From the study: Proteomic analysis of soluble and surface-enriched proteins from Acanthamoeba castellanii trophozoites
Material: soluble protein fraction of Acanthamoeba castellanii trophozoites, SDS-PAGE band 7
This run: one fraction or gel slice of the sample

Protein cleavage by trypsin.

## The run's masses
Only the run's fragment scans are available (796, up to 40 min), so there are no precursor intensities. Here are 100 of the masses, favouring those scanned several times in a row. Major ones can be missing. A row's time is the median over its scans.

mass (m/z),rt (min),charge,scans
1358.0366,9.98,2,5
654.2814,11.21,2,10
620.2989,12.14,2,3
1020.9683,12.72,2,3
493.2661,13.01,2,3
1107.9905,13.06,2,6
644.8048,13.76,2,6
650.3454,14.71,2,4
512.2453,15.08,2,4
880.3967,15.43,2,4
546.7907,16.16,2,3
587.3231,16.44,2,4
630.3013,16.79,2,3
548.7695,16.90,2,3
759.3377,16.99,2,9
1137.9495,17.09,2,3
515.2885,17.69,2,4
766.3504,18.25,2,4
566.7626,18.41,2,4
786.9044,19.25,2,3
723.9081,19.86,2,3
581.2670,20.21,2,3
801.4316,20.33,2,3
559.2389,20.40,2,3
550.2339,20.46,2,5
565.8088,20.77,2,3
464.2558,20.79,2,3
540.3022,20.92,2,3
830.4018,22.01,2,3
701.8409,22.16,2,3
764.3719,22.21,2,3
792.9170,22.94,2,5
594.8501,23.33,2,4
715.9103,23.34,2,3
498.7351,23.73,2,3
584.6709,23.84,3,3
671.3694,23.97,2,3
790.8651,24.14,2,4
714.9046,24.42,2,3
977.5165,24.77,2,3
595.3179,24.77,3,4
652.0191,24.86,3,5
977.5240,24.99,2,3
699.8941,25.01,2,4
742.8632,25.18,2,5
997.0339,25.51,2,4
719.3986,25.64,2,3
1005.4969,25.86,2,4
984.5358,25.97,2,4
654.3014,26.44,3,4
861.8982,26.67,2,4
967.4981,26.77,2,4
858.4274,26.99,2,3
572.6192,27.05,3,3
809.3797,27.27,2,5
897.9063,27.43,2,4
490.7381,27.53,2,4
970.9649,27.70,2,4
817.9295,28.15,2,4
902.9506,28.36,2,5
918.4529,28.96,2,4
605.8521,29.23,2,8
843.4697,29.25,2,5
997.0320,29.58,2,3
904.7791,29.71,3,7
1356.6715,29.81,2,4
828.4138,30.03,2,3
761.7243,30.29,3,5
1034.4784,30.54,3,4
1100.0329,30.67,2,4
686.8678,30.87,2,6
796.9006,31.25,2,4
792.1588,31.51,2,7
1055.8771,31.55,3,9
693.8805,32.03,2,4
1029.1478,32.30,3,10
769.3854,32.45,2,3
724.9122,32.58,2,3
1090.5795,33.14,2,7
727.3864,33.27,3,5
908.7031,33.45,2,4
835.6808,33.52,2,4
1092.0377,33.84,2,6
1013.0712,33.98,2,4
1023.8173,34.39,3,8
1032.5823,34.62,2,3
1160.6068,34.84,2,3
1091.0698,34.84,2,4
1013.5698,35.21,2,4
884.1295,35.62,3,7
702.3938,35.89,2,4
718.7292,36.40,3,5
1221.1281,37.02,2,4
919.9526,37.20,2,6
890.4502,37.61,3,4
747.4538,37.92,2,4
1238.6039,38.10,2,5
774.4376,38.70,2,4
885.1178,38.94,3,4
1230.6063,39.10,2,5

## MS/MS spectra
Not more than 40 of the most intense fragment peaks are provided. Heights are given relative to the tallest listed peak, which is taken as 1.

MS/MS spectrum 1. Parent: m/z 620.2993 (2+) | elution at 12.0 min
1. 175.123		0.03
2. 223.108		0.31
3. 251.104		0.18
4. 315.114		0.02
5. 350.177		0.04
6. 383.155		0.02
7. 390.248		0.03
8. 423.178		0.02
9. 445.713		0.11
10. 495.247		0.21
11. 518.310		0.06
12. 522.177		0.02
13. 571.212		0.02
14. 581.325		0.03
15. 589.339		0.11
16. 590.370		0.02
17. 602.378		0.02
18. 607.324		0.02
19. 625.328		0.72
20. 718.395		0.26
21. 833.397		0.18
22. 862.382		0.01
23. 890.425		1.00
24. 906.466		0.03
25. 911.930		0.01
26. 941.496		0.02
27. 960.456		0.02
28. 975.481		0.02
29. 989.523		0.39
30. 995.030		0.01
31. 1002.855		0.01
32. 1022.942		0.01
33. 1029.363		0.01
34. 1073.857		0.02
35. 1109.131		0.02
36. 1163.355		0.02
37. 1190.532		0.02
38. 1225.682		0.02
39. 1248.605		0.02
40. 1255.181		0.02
Best candidate: SYVGDEAQSKR
How sure: 99%
Annotated peaks: 175.12 -> y1; 223.11 -> a2; 251.10 -> b2; 350.18 -> b3; 390.25 -> y3; 445.71 -> y8^2; 495.25 -> y9^2; 518.31 -> y4; 589.34 -> y5; 718.40 -> y6; 833.40 -> y7; 890.43 -> y8; 989.52 -> y9

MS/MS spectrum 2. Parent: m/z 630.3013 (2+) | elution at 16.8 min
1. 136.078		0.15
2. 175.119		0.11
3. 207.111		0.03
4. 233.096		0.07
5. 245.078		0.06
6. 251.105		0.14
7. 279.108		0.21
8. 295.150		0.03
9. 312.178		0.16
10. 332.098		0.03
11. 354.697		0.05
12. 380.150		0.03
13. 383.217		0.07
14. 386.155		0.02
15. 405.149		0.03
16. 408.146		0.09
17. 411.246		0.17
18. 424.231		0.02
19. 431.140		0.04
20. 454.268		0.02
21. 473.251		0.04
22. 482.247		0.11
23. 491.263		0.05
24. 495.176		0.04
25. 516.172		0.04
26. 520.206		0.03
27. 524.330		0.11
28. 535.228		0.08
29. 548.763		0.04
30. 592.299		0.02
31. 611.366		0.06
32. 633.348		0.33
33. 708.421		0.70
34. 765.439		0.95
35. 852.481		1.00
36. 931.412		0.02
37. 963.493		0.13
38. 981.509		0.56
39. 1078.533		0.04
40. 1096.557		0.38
Best candidate: YDESGPSIVHR
How sure: 99%
Annotated peaks: 136.08 -> imm(Y); 175.12 -> y1; 245.08 -> internal DE; 251.11 -> a2; 279.11 -> b2; 295.15 -> y2-NH3; 312.18 -> y2; 380.15 -> a3; 383.22 -> y7^2; 408.15 -> b3; 411.25 -> y3; 482.25 -> y9-H2O^2; 491.26 -> y9^2; 495.18 -> b4; 524.33 -> y4; 548.76 -> y10^2; 611.37 -> y5; 708.42 -> y6; 765.44 -> y7; 852.48 -> y8; 963.49 -> y9-H2O; 981.51 -> y9; 1078.53 -> y10-H2O; 1096.56 -> y10

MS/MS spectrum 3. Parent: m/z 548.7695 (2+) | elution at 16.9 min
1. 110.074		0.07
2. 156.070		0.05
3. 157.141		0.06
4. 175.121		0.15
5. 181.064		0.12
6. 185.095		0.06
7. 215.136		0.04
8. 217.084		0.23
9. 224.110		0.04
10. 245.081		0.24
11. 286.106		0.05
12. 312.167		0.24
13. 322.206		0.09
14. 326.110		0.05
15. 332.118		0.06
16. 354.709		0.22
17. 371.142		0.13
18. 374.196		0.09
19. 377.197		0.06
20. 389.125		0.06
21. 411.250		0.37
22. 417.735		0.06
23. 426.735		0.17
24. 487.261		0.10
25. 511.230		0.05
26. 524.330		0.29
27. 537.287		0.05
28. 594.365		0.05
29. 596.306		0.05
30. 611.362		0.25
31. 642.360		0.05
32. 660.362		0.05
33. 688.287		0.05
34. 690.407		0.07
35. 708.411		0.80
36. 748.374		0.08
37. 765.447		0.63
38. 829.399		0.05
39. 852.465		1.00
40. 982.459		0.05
Against scan 2, the neutral mass is about 163.06 Da lighter. Recurring here: scan 2's y1, y3, y4, y5, y6, y7 and y8. Moved by the same mass: that scan's b3 to 245.08 (b2 here), b4 to 332.12 (b3 here).
Best candidate: DESGPSIVHR
How sure: 99%
Annotated peaks: 175.12 -> y1; 185.10 -> internal PS; 217.08 -> a2; 245.08 -> b2; 312.17 -> y2; 332.12 -> b3; 354.71 -> y6^2; 389.13 -> b4; 411.25 -> y3; 417.74 -> y8-H2O^2; 426.74 -> y8^2; 524.33 -> y4; 611.36 -> y5; 690.41 -> y6-H2O; 708.41 -> y6; 765.45 -> y7; 852.47 -> y8

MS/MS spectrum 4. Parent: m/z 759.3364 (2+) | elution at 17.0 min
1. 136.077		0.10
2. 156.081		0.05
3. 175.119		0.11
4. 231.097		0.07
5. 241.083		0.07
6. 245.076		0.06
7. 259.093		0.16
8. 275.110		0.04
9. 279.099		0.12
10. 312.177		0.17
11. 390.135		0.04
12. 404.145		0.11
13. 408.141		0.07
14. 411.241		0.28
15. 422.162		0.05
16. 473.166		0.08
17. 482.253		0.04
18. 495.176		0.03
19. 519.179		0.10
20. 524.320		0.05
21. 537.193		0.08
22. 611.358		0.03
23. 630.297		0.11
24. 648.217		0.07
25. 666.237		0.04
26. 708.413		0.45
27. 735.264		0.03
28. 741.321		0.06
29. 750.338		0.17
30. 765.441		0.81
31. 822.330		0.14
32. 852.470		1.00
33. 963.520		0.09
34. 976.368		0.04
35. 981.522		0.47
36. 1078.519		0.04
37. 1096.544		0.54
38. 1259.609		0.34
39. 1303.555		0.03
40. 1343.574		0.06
Against scan 2, this peptide measures about 258.07 Da heavier. The peaks in common include that scan's y3, y4, y5, y6, y7, y8, y9 and y10.
Best candidate: EEYDESGPSIVHR
How sure: 99%
Annotated peaks: 136.08 -> imm(Y); 175.12 -> y1; 231.10 -> a2; 241.08 -> b2-H2O; 245.08 -> internal DE; 259.09 -> b2; 279.10 -> internal YD; 312.18 -> y2; 390.14 -> internal EYD-H2O; 404.15 -> b3-H2O; 408.14 -> internal EYD; 411.24 -> y3; 422.16 -> b3; 482.25 -> y9-H2O^2; 495.18 -> internal YDES; 519.18 -> b4-H2O; 524.32 -> y4; 537.19 -> b4; 611.36 -> y5; 630.30 -> y11^2; 648.22 -> b5-H2O; 666.24 -> b5; 708.41 -> y6; 735.26 -> b6-H2O; 750.34 -> p-H2O^2; 765.44 -> y7; 852.47 -> y8; 963.52 -> y9-H2O; 976.37 -> b9-H2O; 981.52 -> y9; 1078.52 -> y10-H2O; 1096.54 -> y10; 1259.61 -> y11; 1343.57 -> b12

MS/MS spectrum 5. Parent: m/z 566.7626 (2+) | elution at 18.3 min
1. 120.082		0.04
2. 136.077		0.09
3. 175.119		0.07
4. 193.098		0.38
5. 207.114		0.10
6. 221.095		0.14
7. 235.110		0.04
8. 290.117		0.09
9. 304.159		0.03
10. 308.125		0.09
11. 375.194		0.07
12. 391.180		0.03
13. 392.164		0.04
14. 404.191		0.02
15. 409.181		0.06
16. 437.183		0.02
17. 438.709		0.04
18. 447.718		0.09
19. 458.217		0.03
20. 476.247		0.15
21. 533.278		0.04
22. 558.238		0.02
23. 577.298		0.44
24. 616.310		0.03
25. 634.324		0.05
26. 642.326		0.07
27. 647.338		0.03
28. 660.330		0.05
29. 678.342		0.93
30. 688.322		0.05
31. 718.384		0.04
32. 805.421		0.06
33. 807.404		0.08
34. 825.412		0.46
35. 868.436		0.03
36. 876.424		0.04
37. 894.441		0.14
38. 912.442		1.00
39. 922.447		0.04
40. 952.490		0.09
Best candidate: GYSFTTTAER
How sure: 99%
Annotated peaks: 120.08 -> imm(F); 136.08 -> imm(Y); 175.12 -> y1; 193.10 -> a2; 207.11 -> internal SF-CO; 221.10 -> b2; 235.11 -> internal SF; 290.12 -> b3-H2O; 304.16 -> y2; 308.13 -> b3; 375.19 -> y3; 437.18 -> b4-H2O; 447.72 -> y8-H2O^2; 476.25 -> y4; 577.30 -> y5; 660.33 -> y6-H2O; 678.34 -> y6; 807.40 -> y7-H2O; 825.41 -> y7; 894.44 -> y8-H2O; 912.44 -> y8

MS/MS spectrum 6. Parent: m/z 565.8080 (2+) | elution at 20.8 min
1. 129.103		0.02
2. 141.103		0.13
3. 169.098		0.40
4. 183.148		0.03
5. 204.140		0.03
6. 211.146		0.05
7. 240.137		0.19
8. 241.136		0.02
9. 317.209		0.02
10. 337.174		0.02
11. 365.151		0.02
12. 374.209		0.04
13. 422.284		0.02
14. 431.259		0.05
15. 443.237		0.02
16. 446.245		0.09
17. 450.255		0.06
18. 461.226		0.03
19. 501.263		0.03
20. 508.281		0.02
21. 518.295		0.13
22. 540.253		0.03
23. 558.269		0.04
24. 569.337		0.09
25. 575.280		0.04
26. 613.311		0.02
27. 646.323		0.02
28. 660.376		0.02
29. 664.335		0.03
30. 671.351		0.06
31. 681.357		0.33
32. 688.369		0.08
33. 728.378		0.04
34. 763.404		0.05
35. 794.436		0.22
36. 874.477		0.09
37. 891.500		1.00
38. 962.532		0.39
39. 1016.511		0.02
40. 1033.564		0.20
Best candidate: PAAPLYSNLGK
How sure: 99%
Annotated peaks: 129.10 -> y1-H2O; 141.10 -> a2; 169.10 -> b2; 183.15 -> internal PL-CO; 204.14 -> y2; 211.15 -> internal PL; 240.14 -> b3; 241.14 -> b3 iso1; 317.21 -> y3; 337.17 -> b4; 374.21 -> internal PLY; 431.26 -> y4; 446.25 -> y8^2; 450.26 -> b5; 501.26 -> y5-NH3; 508.28 -> y10-H2O^2; 518.30 -> y5; 575.28 -> internal PLYSN; 613.31 -> b6; 664.34 -> y6-NH3; 681.36 -> y6; 688.37 -> internal PLYSNL; 794.44 -> y7; 874.48 -> y8-NH3; 891.50 -> y8; 962.53 -> y9; 1016.51 -> y10-NH3; 1033.56 -> y10

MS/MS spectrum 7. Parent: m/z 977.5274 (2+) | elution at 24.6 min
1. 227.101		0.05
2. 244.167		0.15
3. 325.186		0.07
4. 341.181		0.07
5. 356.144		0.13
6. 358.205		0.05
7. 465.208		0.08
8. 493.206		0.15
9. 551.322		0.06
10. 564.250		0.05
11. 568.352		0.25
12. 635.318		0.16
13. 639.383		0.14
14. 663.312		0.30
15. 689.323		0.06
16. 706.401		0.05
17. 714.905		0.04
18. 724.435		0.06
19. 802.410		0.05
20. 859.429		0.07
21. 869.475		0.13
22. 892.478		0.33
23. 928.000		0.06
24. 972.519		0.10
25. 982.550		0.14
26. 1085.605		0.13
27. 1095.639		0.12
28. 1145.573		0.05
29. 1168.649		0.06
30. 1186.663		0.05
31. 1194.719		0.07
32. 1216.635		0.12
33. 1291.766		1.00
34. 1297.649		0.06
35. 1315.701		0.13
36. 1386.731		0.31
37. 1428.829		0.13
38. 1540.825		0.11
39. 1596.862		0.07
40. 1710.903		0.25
Best candidate: VAPEEHPVLLTEAPLNPK
How sure: 99%
Annotated peaks: 227.10 -> internal PE; 244.17 -> y2; 325.19 -> internal PLN; 341.18 -> y3-NH3; 356.14 -> internal PEE; 358.21 -> y3; 493.21 -> internal PEEH; 551.32 -> y5-NH3; 568.35 -> y5; 635.32 -> a6; 639.38 -> y6; 663.31 -> b6; 689.32 -> internal PEEHPV; 706.40 -> y13-NH3^2; 714.91 -> y13^2; 859.43 -> b8; 869.48 -> y8; 892.48 -> y16^2; 928.00 -> y17^2; 972.52 -> b9; 982.55 -> y9; 1085.61 -> b10; 1095.64 -> y10; 1168.65 -> b11-H2O; 1186.66 -> b11; 1194.72 -> y11; 1291.77 -> y12; 1297.65 -> b12-H2O; 1315.70 -> b12; 1386.73 -> b13; 1428.83 -> y13; 1540.83 -> y14-NH3; 1596.86 -> b15; 1710.90 -> b16

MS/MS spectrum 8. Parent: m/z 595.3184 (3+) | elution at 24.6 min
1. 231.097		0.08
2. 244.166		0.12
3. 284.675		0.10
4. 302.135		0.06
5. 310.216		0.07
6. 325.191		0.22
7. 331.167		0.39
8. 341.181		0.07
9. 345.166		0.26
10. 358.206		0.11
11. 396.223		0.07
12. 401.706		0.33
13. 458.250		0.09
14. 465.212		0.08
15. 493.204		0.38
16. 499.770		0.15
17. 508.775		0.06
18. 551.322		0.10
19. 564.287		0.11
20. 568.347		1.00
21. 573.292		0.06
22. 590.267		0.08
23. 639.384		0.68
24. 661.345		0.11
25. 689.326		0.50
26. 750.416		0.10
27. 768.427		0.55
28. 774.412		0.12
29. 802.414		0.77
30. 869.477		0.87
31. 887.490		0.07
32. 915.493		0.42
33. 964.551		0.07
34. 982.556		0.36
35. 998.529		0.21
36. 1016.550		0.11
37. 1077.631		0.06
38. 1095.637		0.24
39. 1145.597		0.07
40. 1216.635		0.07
Relative to scan 7, the neutral mass is about 170.11 Da lighter. The peaks in common include scan 7's y2, y3, y5, y6, y8, y9 and y10. Moved by the same mass: scan 7's b6 to 493.20 (b4 here), b8 to 689.33 (b6 here), b9 to 802.41 (b7 here), b10 to 915.49 (b8 here), b11 to 1016.55 (b9 here).
Best candidate: PEEHPVLLTEAPLNPK
How sure: 80%
Could also be: PEEHPVILTEAPLNPK [15%]
The sequence fits with Ile and with Leu.
Annotated peaks for the first candidate: 231.10 -> internal TE; 244.17 -> y2; 284.68 -> y5^2; 302.14 -> internal TEA; 310.22 -> internal PVL; 325.19 -> internal PLN; 341.18 -> y3-NH3; 345.17 -> b6^2; 358.21 -> y3; 396.22 -> internal APLN; 401.71 -> b7^2; 458.25 -> b8^2; 465.21 -> a4; 493.20 -> b4; 499.77 -> b9-H2O^2; 508.78 -> b9^2; 551.32 -> y5-NH3; 564.29 -> b10-H2O^2; 568.35 -> y5; 573.29 -> b10^2; 590.27 -> b5; 639.38 -> y6; 689.33 -> b6; 750.42 -> y7-H2O; 768.43 -> y7; 774.41 -> a7; 802.41 -> b7; 869.48 -> y8; 887.49 -> a8; 915.49 -> b8; 964.55 -> y9-H2O; 982.56 -> y9; 998.53 -> b9-H2O; 1016.55 -> b9; 1077.63 -> y10-H2O; 1095.64 -> y10; 1145.60 -> b10; 1216.64 -> b11

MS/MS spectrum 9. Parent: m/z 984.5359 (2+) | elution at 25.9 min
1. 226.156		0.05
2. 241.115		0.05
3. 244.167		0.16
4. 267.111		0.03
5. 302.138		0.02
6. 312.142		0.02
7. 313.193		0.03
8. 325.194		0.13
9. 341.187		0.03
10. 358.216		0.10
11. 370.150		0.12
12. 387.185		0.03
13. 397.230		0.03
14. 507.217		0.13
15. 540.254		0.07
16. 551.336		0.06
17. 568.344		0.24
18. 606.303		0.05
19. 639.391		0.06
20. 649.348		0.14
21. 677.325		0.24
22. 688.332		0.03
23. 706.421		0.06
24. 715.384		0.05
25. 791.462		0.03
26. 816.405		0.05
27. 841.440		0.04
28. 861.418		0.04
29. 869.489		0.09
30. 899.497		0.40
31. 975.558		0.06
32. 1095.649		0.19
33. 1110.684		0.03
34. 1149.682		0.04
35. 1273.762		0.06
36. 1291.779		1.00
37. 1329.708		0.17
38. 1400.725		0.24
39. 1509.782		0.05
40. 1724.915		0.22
Best candidate: IAPEEHPVLLTEAPLNPK
How sure: 85%
Could also be: something else [15%]
Annotated peaks: 226.16 -> y2-H2O; 244.17 -> y2; 267.11 -> internal EH; 302.14 -> internal TEA; 325.19 -> internal PLN; 341.19 -> y3-NH3; 358.22 -> y3; 540.25 -> b5; 551.34 -> y5-NH3; 568.34 -> y5; 639.39 -> y6; 677.33 -> b6; 706.42 -> y13-NH3^2; 869.49 -> y8; 975.56 -> p-H2O^2; 1095.65 -> y10; 1273.76 -> y12-H2O; 1291.78 -> y12; 1329.71 -> b12; 1400.73 -> b13; 1724.92 -> b16

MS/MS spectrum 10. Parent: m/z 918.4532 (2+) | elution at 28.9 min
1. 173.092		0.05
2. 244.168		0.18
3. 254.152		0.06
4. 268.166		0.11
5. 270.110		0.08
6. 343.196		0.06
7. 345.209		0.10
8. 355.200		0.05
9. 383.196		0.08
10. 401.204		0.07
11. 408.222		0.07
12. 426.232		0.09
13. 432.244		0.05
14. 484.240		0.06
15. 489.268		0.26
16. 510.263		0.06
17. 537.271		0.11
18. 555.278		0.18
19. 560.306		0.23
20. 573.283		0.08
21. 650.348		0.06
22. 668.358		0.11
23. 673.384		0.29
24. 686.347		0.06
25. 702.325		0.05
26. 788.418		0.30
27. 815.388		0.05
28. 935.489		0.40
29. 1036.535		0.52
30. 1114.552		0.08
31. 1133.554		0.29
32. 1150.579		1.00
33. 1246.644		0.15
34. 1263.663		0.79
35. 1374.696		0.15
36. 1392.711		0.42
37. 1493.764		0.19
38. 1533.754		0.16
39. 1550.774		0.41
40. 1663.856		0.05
Best candidate: ATLGTELNTFDLAGSTPK
How sure: 99%
Annotated peaks: 173.09 -> b2; 244.17 -> y2; 268.17 -> b3-H2O; 343.20 -> b4; 345.21 -> y3; 401.20 -> internal LGTE; 426.23 -> b5-H2O; 432.24 -> y4; 489.27 -> y5; 510.26 -> y10-NH3^2; 555.28 -> b6-H2O; 560.31 -> y6; 573.28 -> b6; 668.36 -> b7-H2O; 673.38 -> y7; 788.42 -> y8; 935.49 -> y9; 1036.54 -> y10; 1133.55 -> y11-NH3; 1150.58 -> y11; 1246.64 -> y12-NH3; 1263.66 -> y12; 1374.70 -> y13-H2O; 1392.71 -> y13; 1493.76 -> y14; 1533.75 -> y15-NH3; 1550.77 -> y15; 1663.86 -> y16

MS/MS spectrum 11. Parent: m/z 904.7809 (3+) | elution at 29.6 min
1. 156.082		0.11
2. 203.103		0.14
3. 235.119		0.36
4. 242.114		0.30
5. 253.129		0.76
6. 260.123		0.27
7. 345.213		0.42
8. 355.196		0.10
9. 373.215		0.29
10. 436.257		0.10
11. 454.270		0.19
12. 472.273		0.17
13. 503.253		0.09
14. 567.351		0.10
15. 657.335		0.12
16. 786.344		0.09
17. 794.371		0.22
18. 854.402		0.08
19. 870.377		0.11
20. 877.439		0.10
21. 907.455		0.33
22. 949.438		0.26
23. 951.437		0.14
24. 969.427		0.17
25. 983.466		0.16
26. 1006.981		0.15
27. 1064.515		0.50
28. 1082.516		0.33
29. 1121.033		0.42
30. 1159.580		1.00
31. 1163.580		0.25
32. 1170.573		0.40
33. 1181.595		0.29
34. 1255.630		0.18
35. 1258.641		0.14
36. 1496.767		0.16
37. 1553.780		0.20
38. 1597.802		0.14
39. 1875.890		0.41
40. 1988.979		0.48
Best candidate: TTGIVLDSGDGVTHTVPIYEGYALPH
How sure: 99%
Annotated peaks: 203.10 -> b2; 235.12 -> y2-H2O; 242.11 -> b3-H2O; 253.13 -> y2; 260.12 -> b3; 345.21 -> a4; 355.20 -> b4-H2O; 373.22 -> b4; 454.27 -> b5-H2O; 472.27 -> b5; 503.25 -> internal PIYE; 567.35 -> b6-H2O; 657.34 -> y6; 877.44 -> y16^2; 949.44 -> y8; 1006.98 -> y19^2; 1064.52 -> y20^2; 1121.03 -> y21^2; 1159.58 -> y10; 1170.57 -> y22^2; 1255.63 -> y24^2; 1258.64 -> y11; 1496.77 -> y13; 1553.78 -> b16; 1597.80 -> y14

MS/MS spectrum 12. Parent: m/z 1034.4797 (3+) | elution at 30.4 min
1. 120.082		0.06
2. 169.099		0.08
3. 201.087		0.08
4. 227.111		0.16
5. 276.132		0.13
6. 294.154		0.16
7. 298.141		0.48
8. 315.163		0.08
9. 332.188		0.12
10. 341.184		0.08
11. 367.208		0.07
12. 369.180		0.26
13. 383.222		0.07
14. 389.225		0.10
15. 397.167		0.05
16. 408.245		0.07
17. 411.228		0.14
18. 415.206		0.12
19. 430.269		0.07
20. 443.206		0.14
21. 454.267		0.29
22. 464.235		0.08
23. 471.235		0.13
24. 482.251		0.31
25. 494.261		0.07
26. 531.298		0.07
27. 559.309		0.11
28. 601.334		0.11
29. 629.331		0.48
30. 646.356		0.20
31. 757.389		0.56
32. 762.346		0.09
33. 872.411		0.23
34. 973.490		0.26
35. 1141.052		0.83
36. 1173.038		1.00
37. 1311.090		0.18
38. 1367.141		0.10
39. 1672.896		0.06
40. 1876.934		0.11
Best candidate: APEALFQPSFLGM[+15.9949]ESAGIHETTYNSIM[+15.9949]K
How sure: 85%
Could also be: something else [15%]
Annotated peaks: 120.08 -> imm(F); 169.10 -> b2; 201.09 -> internal EA; 276.13 -> internal FQ; 294.15 -> y2; 298.14 -> b3; 315.16 -> internal NSI; 341.18 -> a4; 369.18 -> b4; 389.23 -> y3-H2O; 411.23 -> internal PEAL; 430.27 -> y4-CH4SO; 454.27 -> a5; 464.24 -> b5-H2O; 482.25 -> b5; 494.26 -> y4; 601.33 -> a6; 629.33 -> b6; 757.39 -> b7; 872.41 -> y7; 973.49 -> y8; 1141.05 -> y21-CH4SO^2; 1173.04 -> y21^2; 1367.14 -> y24^2

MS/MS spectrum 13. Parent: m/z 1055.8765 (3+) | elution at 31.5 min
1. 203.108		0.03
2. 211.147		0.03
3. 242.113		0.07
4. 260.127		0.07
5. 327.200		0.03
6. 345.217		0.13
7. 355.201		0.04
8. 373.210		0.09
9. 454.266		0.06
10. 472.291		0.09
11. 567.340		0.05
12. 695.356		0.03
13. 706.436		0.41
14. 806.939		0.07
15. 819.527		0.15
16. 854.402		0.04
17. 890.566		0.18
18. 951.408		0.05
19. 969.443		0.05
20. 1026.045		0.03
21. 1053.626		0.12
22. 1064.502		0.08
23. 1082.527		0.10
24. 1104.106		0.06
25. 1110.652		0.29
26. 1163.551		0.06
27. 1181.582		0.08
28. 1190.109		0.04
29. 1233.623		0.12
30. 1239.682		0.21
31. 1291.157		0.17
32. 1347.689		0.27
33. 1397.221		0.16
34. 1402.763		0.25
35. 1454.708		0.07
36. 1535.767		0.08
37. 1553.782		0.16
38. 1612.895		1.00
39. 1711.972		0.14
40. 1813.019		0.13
Compared with scan 11, this peptide measures about 453.29 Da heavier. Recurring here: that scan's b2, b3, b4 and b16. Shifted by that mass, divided by the ion's charge: scan 11's y10 to 1612.90 (y14 here), y16^2 to 1104.11 (y20^2 here), y19^2 to 1233.62 (y23^2 here), y20^2 to 1291.16 (y24^2 here), y22^2 to 1397.22 (y26^2 here).
Best candidate: TTGIVLDSGDGVTHTVPIYEGYALPHAILR
How sure: 99%
Annotated peaks: 203.11 -> b2; 211.15 -> internal PI; 242.11 -> b3-H2O; 260.13 -> b3; 345.22 -> y6-NH3^2; 355.20 -> b4-H2O; 373.21 -> b4; 454.27 -> b5-H2O; 472.29 -> b5; 567.34 -> b6-H2O; 706.44 -> y6; 806.94 -> y14^2; 819.53 -> y7; 890.57 -> y8; 1026.05 -> y18^2; 1053.63 -> y9; 1104.11 -> y20^2; 1110.65 -> y10; 1181.58 -> y22-NH3^2; 1190.11 -> y22^2; 1233.62 -> y23^2; 1239.68 -> y11; 1291.16 -> y24^2; 1347.69 -> b26^2; 1397.22 -> y26^2; 1402.76 -> y12; 1454.71 -> b15; 1535.77 -> b16-H2O; 1553.78 -> b16; 1612.90 -> y14; 1711.97 -> y15; 1813.02 -> y16

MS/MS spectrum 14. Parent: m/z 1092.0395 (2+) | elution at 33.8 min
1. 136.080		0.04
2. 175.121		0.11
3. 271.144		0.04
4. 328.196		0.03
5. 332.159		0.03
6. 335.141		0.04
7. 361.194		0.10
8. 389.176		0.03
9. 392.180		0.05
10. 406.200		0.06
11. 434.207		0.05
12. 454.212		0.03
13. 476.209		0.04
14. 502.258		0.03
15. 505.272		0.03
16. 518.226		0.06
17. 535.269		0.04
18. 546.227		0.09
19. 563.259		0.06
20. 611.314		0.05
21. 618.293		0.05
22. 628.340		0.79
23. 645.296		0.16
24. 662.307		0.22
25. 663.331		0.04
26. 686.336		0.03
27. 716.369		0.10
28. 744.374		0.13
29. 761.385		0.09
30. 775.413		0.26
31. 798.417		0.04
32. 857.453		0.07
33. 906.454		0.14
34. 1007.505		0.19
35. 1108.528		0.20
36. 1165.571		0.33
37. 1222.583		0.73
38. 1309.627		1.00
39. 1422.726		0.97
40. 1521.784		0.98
Best candidate: DLYGNVVLSGGTTMFPGIADR
How sure: 99%
Annotated peaks: 175.12 -> y1; 271.14 -> internal GNV; 335.14 -> internal YGN; 361.19 -> y3; 392.18 -> b3; 434.21 -> internal YGNV; 546.23 -> b5-NH3; 563.26 -> b5; 611.31 -> y6-NH3; 628.34 -> y6; 645.30 -> b6-NH3; 662.31 -> b6; 744.37 -> b7-NH3; 761.39 -> b7; 775.41 -> y7; 857.45 -> b8-NH3; 906.45 -> y8; 1007.51 -> y9; 1108.53 -> y10; 1165.57 -> y11; 1222.58 -> y12; 1309.63 -> y13; 1422.73 -> y14; 1521.78 -> y15

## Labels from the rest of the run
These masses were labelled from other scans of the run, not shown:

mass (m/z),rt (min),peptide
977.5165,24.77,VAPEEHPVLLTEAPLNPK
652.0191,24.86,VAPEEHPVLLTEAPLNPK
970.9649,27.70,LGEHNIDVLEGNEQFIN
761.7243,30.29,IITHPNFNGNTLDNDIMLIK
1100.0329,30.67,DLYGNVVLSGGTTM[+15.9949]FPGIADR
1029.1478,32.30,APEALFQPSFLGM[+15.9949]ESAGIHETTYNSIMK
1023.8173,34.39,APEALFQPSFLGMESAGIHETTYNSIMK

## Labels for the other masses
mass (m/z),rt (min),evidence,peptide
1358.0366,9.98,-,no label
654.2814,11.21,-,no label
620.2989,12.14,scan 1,SYVGDEAQSKR
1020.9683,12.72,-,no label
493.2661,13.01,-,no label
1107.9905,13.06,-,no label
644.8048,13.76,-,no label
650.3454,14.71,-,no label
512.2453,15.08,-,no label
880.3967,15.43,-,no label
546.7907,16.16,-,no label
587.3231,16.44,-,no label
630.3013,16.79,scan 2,YDESGPSIVHR
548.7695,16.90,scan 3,DESGPSIVHR
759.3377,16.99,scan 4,EEYDESGPSIVHR
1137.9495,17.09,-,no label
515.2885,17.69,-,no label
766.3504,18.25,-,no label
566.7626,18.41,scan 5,GYSFTTTAER
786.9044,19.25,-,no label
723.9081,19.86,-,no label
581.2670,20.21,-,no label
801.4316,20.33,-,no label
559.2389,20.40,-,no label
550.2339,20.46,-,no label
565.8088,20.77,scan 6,PAAPLYSNLGK
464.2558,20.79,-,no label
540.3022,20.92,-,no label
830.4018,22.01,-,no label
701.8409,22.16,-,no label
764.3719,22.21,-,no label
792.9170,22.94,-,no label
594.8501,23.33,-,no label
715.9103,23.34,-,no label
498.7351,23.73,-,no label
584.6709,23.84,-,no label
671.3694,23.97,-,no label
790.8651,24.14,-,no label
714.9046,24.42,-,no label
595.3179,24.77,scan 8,PEEHPVLLTEAPLNPK (I or L uncertain)
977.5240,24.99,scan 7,VAPEEHPVLLTEAPLNPK
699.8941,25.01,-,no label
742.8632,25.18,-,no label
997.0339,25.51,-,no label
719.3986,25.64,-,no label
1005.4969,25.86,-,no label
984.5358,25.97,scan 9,IAPEEHPVLLTEAPLNPK
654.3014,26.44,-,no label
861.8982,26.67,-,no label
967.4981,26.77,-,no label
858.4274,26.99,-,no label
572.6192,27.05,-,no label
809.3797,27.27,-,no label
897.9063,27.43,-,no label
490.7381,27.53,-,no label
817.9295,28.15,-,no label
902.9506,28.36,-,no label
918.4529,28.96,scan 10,ATLGTELNTFDLAGSTPK
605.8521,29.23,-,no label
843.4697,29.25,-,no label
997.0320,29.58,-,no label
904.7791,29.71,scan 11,TTGIVLDSGDGVTHTVPIYEGYALPH
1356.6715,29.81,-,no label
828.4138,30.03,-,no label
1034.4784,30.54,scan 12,APEALFQPSFLGM[+15.9949]ESAGIHETTYNSIM[+15.9949]K
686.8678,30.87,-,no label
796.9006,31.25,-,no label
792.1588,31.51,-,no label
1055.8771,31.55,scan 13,TTGIVLDSGDGVTHTVPIYEGYALPHAILR
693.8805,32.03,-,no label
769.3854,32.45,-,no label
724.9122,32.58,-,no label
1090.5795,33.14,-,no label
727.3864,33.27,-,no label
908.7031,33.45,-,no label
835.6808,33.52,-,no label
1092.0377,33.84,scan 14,DLYGNVVLSGGTTMFPGIADR
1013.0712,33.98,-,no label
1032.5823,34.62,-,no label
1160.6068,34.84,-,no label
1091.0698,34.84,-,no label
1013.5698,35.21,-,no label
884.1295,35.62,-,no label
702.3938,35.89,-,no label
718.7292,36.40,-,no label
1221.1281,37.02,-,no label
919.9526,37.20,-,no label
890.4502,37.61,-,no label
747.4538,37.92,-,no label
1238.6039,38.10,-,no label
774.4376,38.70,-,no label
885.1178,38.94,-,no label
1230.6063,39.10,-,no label